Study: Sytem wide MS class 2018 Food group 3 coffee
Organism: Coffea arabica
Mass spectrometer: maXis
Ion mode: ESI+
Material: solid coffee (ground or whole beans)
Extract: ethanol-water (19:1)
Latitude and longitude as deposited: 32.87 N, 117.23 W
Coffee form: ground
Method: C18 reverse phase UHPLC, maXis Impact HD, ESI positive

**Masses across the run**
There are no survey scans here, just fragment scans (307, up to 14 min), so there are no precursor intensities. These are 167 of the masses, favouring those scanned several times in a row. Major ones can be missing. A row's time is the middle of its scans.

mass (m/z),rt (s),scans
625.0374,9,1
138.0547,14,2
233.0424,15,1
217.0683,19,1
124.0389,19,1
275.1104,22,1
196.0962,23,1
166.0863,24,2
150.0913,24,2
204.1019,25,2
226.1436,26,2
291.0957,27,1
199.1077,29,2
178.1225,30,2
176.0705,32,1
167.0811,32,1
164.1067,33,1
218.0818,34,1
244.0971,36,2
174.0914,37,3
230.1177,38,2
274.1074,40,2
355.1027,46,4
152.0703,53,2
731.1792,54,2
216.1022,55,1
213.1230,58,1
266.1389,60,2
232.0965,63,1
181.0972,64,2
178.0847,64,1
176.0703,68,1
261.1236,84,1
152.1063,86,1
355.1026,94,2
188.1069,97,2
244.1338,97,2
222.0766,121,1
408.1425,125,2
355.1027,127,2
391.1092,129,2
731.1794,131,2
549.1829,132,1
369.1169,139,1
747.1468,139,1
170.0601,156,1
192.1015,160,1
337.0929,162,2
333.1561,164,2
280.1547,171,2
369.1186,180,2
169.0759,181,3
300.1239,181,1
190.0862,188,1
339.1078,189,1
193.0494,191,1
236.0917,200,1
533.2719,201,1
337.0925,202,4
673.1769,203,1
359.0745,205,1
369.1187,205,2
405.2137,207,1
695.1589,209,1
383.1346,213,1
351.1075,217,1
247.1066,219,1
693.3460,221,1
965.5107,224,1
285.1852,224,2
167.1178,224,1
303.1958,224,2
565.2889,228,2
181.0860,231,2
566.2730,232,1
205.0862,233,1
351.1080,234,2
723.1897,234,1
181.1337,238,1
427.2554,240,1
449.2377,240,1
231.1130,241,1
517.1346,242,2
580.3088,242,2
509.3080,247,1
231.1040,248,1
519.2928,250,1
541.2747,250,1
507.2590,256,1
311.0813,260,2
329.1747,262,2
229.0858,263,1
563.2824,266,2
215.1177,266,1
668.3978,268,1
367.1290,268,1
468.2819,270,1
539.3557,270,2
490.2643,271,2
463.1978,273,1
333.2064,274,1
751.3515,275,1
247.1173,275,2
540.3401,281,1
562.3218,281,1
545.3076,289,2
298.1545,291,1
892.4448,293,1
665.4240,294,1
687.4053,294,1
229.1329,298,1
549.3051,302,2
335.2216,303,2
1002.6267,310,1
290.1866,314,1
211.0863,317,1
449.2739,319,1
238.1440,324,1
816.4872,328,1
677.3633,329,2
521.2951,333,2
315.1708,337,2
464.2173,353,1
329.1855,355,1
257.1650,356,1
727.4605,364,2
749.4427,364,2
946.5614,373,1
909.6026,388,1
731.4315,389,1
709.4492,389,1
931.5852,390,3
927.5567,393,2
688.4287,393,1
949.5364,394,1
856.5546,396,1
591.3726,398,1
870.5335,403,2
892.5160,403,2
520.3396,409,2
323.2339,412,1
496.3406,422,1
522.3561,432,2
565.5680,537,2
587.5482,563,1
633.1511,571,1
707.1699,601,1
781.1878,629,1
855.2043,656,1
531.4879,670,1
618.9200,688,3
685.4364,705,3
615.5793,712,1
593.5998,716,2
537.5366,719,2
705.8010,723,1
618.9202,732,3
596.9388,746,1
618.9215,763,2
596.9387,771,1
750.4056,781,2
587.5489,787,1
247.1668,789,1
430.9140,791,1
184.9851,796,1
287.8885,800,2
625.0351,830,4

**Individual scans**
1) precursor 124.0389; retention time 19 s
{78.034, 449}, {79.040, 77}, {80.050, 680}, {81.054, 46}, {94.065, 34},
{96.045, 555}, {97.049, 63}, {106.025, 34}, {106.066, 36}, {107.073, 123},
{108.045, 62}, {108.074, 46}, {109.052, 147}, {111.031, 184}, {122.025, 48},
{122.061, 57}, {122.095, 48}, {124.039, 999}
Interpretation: Likely nicotinic acid, O=C(O)c1cccnc1 (C6H5NO2, [M+H]+). Class: Pyridines and derivatives.
Fragment ions: 124.039 C6H6NO2+ precursor | 111.031 C5H5NO2+• | 96.045 C5H6NO+ loss of CO | 80.050 C5H6N+ loss of CO2 | 78.034 C5H4N+ loss of CH2O2
Possible structures for C6H5NO2 [M+H]+ (probability): nicotinic acid, O=C(O)c1cccnc1: 0.84 | 1,4-dihydrofuro[3,4-b]pyrrol-6-one, O=C1OCc2cc[nH]c21: 0.04 | something else: 0.12

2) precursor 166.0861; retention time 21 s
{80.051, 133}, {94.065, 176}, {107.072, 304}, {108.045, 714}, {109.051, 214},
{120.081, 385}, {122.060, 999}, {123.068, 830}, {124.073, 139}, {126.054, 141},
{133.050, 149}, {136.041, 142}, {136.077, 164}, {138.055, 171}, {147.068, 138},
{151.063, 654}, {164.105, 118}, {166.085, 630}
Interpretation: Ion C9H12NO2+, likely [M+H]+ of C9H11NO2; structure open.
Fragment ions: 166.085 C9H12NO2+ precursor | 151.063 C8H9NO2+• | 147.068 C9H9NO+• | 138.055 C7H8NO2+ loss of C2H4 | 126.054 C6H8NO2+ loss of C3H4 | 123.068 C7H9NO+• | 122.060 C7H8NO+ loss of C2H4O | 120.081 C8H10N+ loss of CH2O2 | 109.051 C6H7NO+• | 108.045 C6H6NO+ loss of C3H6O | 94.065 C6H8N+ loss of C3H4O2

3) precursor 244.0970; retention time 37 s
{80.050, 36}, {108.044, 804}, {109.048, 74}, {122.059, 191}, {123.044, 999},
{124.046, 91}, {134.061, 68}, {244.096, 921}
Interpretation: Level 3: related to the [M+H]+ ion of Equol, Oc1ccc(C2COc3cc(O)ccc3C2)cc1, with +N -CH (+0.9952 Da). Formula C14H13NO3, [M+H]+. The formula is firmer than the structure.
Fragment ions: 244.096 C14H14NO3+ precursor | 134.061 C8H8NO+ loss of C6H6O2 | 123.044 C7H7O2+ loss of C7H7NO | 122.059 C7H8NO+ loss of C7H6O2 | 108.044 C6H6NO+ loss of C8H8O2

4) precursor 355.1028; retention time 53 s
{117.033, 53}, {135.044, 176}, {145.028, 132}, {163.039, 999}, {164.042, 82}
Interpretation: [M+H]+, C16H18O9, OC1CC(O)(C(=O)O)CC(OC(=O)C=Cc2ccc(O)c(O)c2)C1O, Chlorogenic Acid [level 2] Ambiguous: Cryptochlorogenic acid (O=C(C=Cc1ccc(O)c(O)c1)OC1C(O)CC(O)(C(=O)O)CC1O) fits too. Belongs to Organic oxygen compounds > Organooxygen compounds.
Fragment ions: 163.039 C9H7O3+ loss of C7H12O6 | 145.028 C9H5O2+ | 135.044 C8H7O2+ | 117.033 C8H5O+

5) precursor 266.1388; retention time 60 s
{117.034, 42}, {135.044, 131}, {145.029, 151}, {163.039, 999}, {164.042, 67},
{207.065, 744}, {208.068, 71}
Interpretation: Level 2: Caffeoylcholine | C14H20NO4 | [M]+ | C[N+](C)(C)CCOC(=O)C=Cc1ccc(O)c(O)c1.
Fragment ions: 207.065 C11H11O4+ loss of C3H9N | 163.039 C9H7O3+ caffeoyl acylium | 145.029 C9H5O2+ | 135.044 C8H7O2+ loss of C6H13NO2

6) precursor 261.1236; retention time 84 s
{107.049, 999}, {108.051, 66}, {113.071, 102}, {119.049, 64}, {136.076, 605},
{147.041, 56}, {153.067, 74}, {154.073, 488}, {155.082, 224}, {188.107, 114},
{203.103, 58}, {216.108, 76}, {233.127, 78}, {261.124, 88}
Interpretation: [M+H]+, C14H16N2O3, O=C1C(Cc2ccc(O)cc2)N=C(O)C2CCCN12, cyclo(tyrosyl-prolyl) [level 2] A positional isomer or stereoisomer could give the same spectrum. Class: Carboxylic acids and derivatives.
Fragment ions: 261.124 C14H17N2O3+ precursor | 233.127 C13H17N2O2+ loss of CO | 188.107 C12H14NO+ loss of C2H3NO2 | 155.082 C7H11N2O2+ loss of C7H6O | 154.073 C7H10N2O2+• | 136.076 C8H10NO+ tyrosine immonium | 119.049 C8H7O+ loss of C6H10N2O2 | 113.071 C5H9N2O+ loss of C9H8O2 | 107.049 C7H7O+ hydroxybenzyl

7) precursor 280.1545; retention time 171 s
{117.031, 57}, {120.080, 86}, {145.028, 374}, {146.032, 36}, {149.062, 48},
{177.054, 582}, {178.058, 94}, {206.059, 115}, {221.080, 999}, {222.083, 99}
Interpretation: Likely Feruloylcholine, COc1cc(C=CC(=O)OCC[N+](C)(C)C)ccc1O (C15H22NO4, [M]+). Class: Cinnamic acids and derivatives.
Fragment ions: 221.080 C12H13O4+ loss of C3H9N | 177.054 C10H9O3+ feruloyl acylium | 145.028 C9H5O2+ | 120.080 C8H10N+ loss of C7H12O4
Possible structures for C15H22NO4 [M]+ (probability): Feruloylcholine, COc1cc(C=CC(=O)OCC[N+](C)(C)C)ccc1O: 0.77 | COc1ccc(C=CC(=O)OCC[N+](C)(C)C)cc1O: 0.05 | something else: 0.18

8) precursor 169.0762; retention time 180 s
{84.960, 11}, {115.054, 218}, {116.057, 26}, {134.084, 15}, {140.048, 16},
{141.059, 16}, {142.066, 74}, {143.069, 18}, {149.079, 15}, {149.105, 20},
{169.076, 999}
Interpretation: Ion C11H9N2+, likely [M+H]+ of C11H8N2; structure open. This scan alone may not settle the call.
Fragment ions: 169.076 C11H9N2+ precursor | 142.066 C10H8N+ loss of HCN | 115.054 C9H7+ loss of C2H2N2
Possible structures for C11H8N2 [M+H]+ (probability): Norharman, c1ccc2c(c1)[nH]c1cnccc12: 0.06 | Carboline, c1ccc2c(c1)[nH]c1ncccc12: 0.04 | something else: 0.90

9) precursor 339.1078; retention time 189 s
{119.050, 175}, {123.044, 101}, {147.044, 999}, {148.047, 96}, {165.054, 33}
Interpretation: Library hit: 1,3,4-trihydroxy-5-[(E)-3-(4-hydroxyphenyl)prop-2-enoyl]oxycyclohexane-1-carboxylic acid; C16H18O8; [M+H]+; OC1CC(O)(C(=O)O)CC(OC(=O)C=Cc2ccc(O)cc2)C1O. The spectrum does not separate it from 4-P-Coumaroylquinic acid (O=C(C=Cc1ccc(O)cc1)OC1C(O)CC(O)(C(=O)O)CC1O). Compound class: Organic oxygen compounds / Organooxygen compounds.
Fragment ions: 165.054 C9H9O3+ loss of C7H10O5 | 147.044 C9H7O2+ loss of C7H12O6

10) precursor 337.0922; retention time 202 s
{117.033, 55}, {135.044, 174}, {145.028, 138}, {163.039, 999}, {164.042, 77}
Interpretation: Ion C16H17O8+, likely [M+H]+ of C16H16O8; structure open. Class: Cinnamic acids and derivatives.
Fragment ions: 163.039 C9H7O3+ loss of C7H10O5 | 145.028 C9H5O2+ loss of C7H12O6 | 135.044 C8H7O2+ | 117.033 C8H5O+
Possible structures for C16H16O8 [M+H]+ (probability): Dactylifric acid, O=C(C=Cc1ccc(O)c(O)c1)OC1C=C(C(=O)O)CC(O)C1O: 0.14 | 3-Caffeoylquinic acid lactone, O=C(C=Cc1ccc(O)c(O)c1)OC1CC2(O)CC(OC2=O)C1O: 0.09 | 4-o-caffeoylshikimic acid, O=C(C=Cc1ccc(O)c(O)c1)OC1C(O)C=C(C(=O)O)CC1O: 0.07 | O=C(C=Cc1ccc(O)c(O)c1)OC12CC(O)C(O)C(C1)OC2=O: 0.05 | something else: 0.65

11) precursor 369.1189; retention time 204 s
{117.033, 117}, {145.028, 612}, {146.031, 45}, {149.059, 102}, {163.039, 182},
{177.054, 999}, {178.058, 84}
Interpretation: [M+H]+ of C17H20O9: 3-O-Feruloylquinic acid, COc1cc(C=CC(=O)OC2CC(O)(C(=O)O)CC(O)C2O)ccc1O, or an isomer much like it. Class: Organooxygen compounds.
Fragment ions: 177.054 C10H9O3+ loss of C7H12O6 | 163.039 C9H7O3+ | 149.059 C9H9O2+ | 145.028 C9H5O2+ | 117.033 C8H5O+
Possible structures for C17H20O9 [M+H]+ (probability): 3-O-Feruloylquinic acid, COc1cc(C=CC(=O)OC2CC(O)(C(=O)O)CC(O)C2O)ccc1O: 0.49 | COc1ccc(C=CC(=O)OC2CC(O)(C(=O)O)CC(O)C2O)cc1O: 0.08 | 4-Feruloylquinic acid, COc1cc(C=CC(=O)OC2C(O)CC(O)(C(=O)O)CC2O)ccc1O: 0.04 | something else: 0.39

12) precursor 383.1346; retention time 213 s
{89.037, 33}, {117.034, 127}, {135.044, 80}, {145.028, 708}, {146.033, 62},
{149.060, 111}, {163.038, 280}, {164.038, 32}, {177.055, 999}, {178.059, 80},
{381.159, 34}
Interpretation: Tentatively Methyl 3-O-feruloylquinate, COC(=O)C1(O)CC(O)C(O)C(OC(=O)C=Cc2ccc(O)c(OC)c2)C1 or a related isomer (C18H22O9, [M+H]+).
Fragment ions: 177.055 C10H9O3+ | 163.038 C9H7O3+ | 149.060 C9H9O2+ | 145.028 C9H5O2+ | 135.044 C8H7O2+ | 117.034 C8H5O+
Possible structures for C18H22O9 [M+H]+ (probability): Methyl 3-O-feruloylquinate, COC(=O)C1(O)CC(O)C(O)C(OC(=O)C=Cc2ccc(O)c(OC)c2)C1: 0.20 | COC(=O)C1(O)CC(O)C(OC(=O)C=Cc2ccc(O)c(OC)c2)C(O)C1: 0.11 | something else: 0.69

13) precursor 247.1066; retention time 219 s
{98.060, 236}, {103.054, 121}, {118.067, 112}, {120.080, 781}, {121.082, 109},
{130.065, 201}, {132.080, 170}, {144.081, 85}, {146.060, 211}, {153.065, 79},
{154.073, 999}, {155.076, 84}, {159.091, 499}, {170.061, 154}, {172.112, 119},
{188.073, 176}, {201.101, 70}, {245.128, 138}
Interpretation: N-Acetyltryptophan, CC(=O)NC(Cc1c[nH]c2ccccc12)C(=O)O; C13H14N2O3, [M+H]+. No standard was run. Class: Carboxylic acids and derivatives.
Fragment ions: 201.101 C12H13N2O+ loss of CH2O2 | 172.112 C12H14N+ loss of CHNO3 | 170.061 C11H8NO+ loss of C2H7NO2 | 159.091 C10H11N2+ tryptophan immonium | 154.073 C7H10N2O2+• | 153.065 C7H9N2O2+ loss of C6H6O | 146.060 C9H8NO+ loss of C4H7NO2 | 144.081 C10H10N+ loss of C3H5NO3 | 132.080 C9H10N+ loss of C4H5NO3 | 130.065 C9H8N+ indolylmethyl (quinolinium) | 120.080 C8H10N+ loss of C5H5NO3 | 103.054 C8H7+ loss of C5H8N2O3 | 98.060 C5H8NO+ loss of C8H7NO2
Possible structures for C13H14N2O3 [M+H]+ (probability): N-Acetyltryptophan, CC(=O)NC(Cc1c[nH]c2ccccc12)C(=O)O: 0.94 | something else: 0.06

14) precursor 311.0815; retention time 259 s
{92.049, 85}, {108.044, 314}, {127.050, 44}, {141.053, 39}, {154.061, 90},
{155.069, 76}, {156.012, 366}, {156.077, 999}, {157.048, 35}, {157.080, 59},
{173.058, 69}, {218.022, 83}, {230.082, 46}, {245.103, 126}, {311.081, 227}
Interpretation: Likely Sulfadimethoxine, COc1cc(NS(=O)(=O)c2ccc(N)cc2)nc(OC)n1 (C12H14N4O4S, [M+H]+).
Fragment ions: 311.081 C12H15N4O4S+ precursor | 245.103 C12H13N4O2+ loss of H2O2S | 218.022 C6H8N3O4S+ loss of C6H7N | 156.077 C6H10N3O2+ loss of C6H5NO2S | 156.012 C6H6NO2S+ loss of C6H9N3O2 | 154.061 C6H8N3O2+ loss of C6H7NO2S | 127.050 C5H7N2O2+ loss of C7H8N2O2S | 108.044 C6H6NO+ | 92.049 C6H6N+
Possible structures for C12H14N4O4S [M+H]+ (probability): Sulfadimethoxine, COc1cc(NS(=O)(=O)c2ccc(N)cc2)nc(OC)n1: 0.79 | sulphamoprine, COc1cc(OC)nc(NS(=O)(=O)c2ccc(N)cc2)n1: 0.09 | Sulfadoxine, COc1ncnc(NS(=O)(=O)c2ccc(N)cc2)c1OC: 0.05 | something else: 0.07

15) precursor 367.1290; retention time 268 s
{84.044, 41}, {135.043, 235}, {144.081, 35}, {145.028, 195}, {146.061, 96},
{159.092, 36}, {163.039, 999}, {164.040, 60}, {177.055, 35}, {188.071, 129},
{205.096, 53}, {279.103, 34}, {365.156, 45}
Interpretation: C20H18N2O5, seen as [M+H]+. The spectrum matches N-Caffeoyltryptophan, c12ccccc1[nH]cc2CC(NC(=O)C=Cc1ccc(O)c(O)c1)C(=O)O (MSI level 2). No standard was run, so an isomer is possible.
Fragment ions: 188.071 C11H10NO2+ loss of C9H9NO3 | 163.039 C9H7O3+ caffeoyl acylium | 159.092 C10H11N2+ tryptophan immonium | 145.028 C9H5O2+ | 144.081 C10H10N+ | 135.043 C8H7O2+

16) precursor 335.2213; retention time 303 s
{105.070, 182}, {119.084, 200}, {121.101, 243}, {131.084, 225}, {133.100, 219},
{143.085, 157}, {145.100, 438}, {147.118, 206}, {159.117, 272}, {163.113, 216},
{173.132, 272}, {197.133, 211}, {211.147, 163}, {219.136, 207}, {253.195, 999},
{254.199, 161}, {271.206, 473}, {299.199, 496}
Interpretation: Ion C20H31O4+, likely [M+H]+ of C20H30O4; structure open.
Fragment ions: 299.199 C20H27O2+ loss of 2 H2O | 271.206 C19H27O+ loss of CH2O2 + H2O | 253.195 C19H25+ | 173.132 C13H17+ loss of C7H14O4 | 159.117 C12H15+ loss of C8H16O4 | 145.100 C11H13+ loss of C9H18O4 | 143.085 C11H11+ loss of C9H20O4 | 121.101 C9H13+ | 105.070 C8H9+

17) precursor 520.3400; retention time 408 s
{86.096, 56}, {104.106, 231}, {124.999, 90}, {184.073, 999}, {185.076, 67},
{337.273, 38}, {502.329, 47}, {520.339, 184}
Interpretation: Level 3: LPC 18:2 | C26H50NO7P | [M+H]+. The chain is known only by its carbons and double bonds.
Fragment ions: 520.339 C26H51NO7P+ precursor | 502.329 C26H49NO6P+ loss of H2O | 184.073 C5H15NO4P+ | 124.999 C2H6O4P+ | 104.106 C5H14NO+ | 86.096 C5H12N+

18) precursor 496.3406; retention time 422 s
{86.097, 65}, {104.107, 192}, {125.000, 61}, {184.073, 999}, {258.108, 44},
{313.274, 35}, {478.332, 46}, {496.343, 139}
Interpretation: Lipid: LPC 16:0 (C24H50NO7P, [M+H]+). Branching and the place of the chain on the backbone are not determined.
Fragment ions: 496.343 C24H51NO7P+ precursor | 184.073 C5H15NO4P+ | 125.000 C2H6O4P+ | 104.107 C5H14NO+ | 86.097 C5H12N+

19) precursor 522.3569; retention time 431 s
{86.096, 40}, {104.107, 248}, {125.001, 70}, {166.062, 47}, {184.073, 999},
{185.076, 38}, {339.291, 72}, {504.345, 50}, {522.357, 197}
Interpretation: [M+H]+ of LPC 18:1, C26H52NO7P (rule-based lipid annotation).
Fragment ions: 522.357 C26H53NO7P+ precursor | 504.345 C26H51NO6P+ loss of H2O | 184.073 C5H15NO4P+ | 166.062 C5H13NO3P+ | 104.107 C5H14NO+ | 86.096 C5H12N+

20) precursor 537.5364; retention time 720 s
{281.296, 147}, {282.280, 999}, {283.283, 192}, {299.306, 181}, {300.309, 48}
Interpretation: Tentatively N-[2-(hexadecanoylamino)ethyl]hexadecanamide, CCCCCCCCCCCCCCCC(=O)NCCNC(=O)CCCCCCCCCCCCCCC or a related isomer (C34H68N2O2, [M+H]+). Class: Fatty Acyls.
Fragment ions: 299.306 C18H39N2O+ | 282.280 C18H36NO+

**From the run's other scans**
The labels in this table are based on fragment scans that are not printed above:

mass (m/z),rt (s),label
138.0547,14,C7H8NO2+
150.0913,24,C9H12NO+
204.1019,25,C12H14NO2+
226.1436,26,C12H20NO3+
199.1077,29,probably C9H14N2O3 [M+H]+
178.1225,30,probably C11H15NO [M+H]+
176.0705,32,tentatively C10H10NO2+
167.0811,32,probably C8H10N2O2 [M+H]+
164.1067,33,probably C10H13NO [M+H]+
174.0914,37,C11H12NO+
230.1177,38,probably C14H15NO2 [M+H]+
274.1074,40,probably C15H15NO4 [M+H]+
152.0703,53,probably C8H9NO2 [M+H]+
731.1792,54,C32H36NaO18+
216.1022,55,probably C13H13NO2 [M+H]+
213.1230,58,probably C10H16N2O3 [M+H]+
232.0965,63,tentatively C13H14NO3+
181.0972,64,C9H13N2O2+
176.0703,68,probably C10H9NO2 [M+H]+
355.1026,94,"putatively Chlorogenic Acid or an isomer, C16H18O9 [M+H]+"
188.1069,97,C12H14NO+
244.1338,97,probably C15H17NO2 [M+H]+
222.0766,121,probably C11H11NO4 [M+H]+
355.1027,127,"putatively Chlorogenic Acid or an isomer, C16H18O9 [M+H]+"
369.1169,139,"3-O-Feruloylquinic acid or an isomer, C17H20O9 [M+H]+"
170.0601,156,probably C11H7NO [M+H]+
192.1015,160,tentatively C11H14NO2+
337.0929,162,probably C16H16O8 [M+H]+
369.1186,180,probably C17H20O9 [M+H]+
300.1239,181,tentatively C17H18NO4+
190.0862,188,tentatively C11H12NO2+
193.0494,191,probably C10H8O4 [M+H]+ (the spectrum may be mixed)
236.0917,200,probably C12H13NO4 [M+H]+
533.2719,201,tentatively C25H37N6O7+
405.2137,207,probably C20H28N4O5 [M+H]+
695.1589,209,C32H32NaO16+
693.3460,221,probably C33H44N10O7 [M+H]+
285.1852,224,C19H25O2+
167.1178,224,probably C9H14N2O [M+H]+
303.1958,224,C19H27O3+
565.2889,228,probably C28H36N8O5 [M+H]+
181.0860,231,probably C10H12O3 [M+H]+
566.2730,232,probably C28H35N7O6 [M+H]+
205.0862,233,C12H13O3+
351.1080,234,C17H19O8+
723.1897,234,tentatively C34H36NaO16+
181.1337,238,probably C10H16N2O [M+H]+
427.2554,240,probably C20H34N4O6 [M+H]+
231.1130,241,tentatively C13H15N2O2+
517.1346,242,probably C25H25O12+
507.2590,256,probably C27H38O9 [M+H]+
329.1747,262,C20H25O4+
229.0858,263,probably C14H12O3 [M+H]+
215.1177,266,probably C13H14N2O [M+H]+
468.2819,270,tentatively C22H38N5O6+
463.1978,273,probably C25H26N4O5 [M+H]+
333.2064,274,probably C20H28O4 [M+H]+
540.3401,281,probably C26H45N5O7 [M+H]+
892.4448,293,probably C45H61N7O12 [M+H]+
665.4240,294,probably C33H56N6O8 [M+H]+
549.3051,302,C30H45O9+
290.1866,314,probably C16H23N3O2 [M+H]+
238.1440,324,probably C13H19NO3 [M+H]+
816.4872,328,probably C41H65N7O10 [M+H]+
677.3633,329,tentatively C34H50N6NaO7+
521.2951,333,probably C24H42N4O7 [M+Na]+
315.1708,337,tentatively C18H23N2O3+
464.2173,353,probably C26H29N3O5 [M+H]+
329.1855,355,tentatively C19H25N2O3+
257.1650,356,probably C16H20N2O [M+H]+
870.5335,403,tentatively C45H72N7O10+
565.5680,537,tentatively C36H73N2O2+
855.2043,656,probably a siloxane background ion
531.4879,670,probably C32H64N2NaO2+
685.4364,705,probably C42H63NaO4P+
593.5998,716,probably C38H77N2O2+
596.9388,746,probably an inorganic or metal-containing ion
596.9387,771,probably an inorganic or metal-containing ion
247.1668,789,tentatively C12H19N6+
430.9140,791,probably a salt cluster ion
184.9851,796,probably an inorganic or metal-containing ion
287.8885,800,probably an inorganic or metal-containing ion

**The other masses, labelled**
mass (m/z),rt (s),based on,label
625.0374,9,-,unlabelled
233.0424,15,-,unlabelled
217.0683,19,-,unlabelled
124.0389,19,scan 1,"likely nicotinic acid, C6H5NO2 [M+H]+"
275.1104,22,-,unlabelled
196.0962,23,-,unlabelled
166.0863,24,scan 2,probably C9H11NO2 [M+H]+
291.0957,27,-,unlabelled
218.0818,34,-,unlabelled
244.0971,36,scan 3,probably C14H13NO3 [M+H]+
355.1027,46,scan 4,"putatively Chlorogenic Acid or an isomer, C16H18O9 [M+H]+"
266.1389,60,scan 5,"putatively Caffeoylcholine, C14H20NO4 [M]+"
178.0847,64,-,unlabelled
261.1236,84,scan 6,"putatively cyclo(tyrosyl-prolyl), C14H16N2O3 [M+H]+"
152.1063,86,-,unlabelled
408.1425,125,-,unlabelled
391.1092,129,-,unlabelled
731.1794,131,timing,probably [2M+Na]+ of the molecule that gives 355.1027 (putatively Chlorogenic Acid or an isomer)
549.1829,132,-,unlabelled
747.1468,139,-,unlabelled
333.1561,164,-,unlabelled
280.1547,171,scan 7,"likely Feruloylcholine, C15H22NO4 [M]+"
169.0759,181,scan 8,probably C11H8N2 [M+H]+
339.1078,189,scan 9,"putatively 1,3,4-trihydroxy-5-[(E)-3-(4-hydroxyphenyl)prop-2-enoyl]oxycyclohexane-1-carboxylic acid or an isomer, C16H18O8 [M+H]+"
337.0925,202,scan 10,probably C16H16O8 [M+H]+
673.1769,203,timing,probably [2M+H]+ of the molecule that gives 337.0925 (C16H16O8)
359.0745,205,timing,probably [M+Na]+ of the molecule that gives 337.0925 (C16H16O8)
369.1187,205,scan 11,"3-O-Feruloylquinic acid or an isomer, C17H20O9 [M+H]+"
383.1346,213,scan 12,"tentatively Methyl 3-O-feruloylquinate or an isomer, C18H22O9 [M+H]+"
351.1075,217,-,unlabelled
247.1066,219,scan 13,"N-Acetyltryptophan, C13H14N2O3 [M+H]+"
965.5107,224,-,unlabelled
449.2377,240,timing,probably [M+Na]+ of the molecule that gives 427.2554 (C20H34N4O6)
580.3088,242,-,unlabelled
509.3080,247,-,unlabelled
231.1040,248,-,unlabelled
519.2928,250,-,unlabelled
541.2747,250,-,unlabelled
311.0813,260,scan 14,"likely Sulfadimethoxine, C12H14N4O4S [M+H]+, often an added standard"
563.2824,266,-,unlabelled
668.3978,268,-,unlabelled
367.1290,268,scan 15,"putatively N-Caffeoyltryptophan, C20H18N2O5 [M+H]+"
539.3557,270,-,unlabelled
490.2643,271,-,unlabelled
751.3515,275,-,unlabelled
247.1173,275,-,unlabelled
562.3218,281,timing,probably [M+Na]+ of the molecule that gives 540.3401 (C26H45N5O7)
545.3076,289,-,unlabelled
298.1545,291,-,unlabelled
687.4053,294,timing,probably [M+Na]+ of the molecule that gives 665.4240 (C33H56N6O8)
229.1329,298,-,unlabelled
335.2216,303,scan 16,probably C20H30O4 [M+H]+
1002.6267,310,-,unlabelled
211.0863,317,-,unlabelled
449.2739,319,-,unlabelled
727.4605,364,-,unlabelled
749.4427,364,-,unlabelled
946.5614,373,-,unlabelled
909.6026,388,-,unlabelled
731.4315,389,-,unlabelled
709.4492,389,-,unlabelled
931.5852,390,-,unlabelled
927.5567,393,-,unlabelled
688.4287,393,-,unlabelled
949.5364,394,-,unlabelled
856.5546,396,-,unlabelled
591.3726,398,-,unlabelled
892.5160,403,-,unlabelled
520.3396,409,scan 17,"LPC 18:2, C26H50NO7P [M+H]+"
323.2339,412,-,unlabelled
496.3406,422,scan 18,"LPC 16:0, C24H50NO7P [M+H]+"
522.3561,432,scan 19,"LPC 18:1, C26H52NO7P [M+H]+"
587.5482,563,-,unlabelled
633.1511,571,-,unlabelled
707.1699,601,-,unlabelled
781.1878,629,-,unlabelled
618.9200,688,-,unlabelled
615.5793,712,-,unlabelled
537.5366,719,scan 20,"tentatively N-[2-(hexadecanoylamino)ethyl]hexadecanamide or an isomer, C34H68N2O2 [M+H]+, usually a lab contaminant"
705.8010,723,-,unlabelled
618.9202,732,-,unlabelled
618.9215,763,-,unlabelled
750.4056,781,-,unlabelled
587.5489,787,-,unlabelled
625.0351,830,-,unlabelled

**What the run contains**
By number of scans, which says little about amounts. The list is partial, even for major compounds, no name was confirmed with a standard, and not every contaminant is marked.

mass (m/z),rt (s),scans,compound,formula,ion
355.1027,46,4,putatively Chlorogenic Acid or an isomer,C16H18O9,[M+H]+
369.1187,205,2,3-O-Feruloylquinic acid or an isomer,C17H20O9,[M+H]+
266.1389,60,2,putatively Caffeoylcholine,C14H20NO4,[M]+
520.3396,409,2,LPC 18:2,C26H50NO7P,[M+H]+
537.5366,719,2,"tentatively N-[2-(hexadecanoylamino)ethyl]hexadecanamide or an isomer, usually a lab contaminant",C34H68N2O2,[M+H]+
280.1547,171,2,likely Feruloylcholine,C15H22NO4,[M]+
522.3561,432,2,LPC 18:1,C26H52NO7P,[M+H]+
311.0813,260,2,"likely Sulfadimethoxine, often an added standard",C12H14N4O4S,[M+H]+
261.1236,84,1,putatively cyclo(tyrosyl-prolyl),C14H16N2O3,[M+H]+
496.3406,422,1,LPC 16:0,C24H50NO7P,[M+H]+
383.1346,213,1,tentatively Methyl 3-O-feruloylquinate or an isomer,C18H22O9,[M+H]+
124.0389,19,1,likely nicotinic acid,C6H5NO2,[M+H]+
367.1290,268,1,putatively N-Caffeoyltryptophan,C20H18N2O5,[M+H]+
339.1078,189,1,"putatively 1,3,4-trihydroxy-5-[(E)-3-(4-hydroxyphenyl)prop-2-enoyl]oxycyclohexane-1-carboxylic acid or an isomer",C16H18O8,[M+H]+
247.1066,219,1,N-Acetyltryptophan,C13H14N2O3,[M+H]+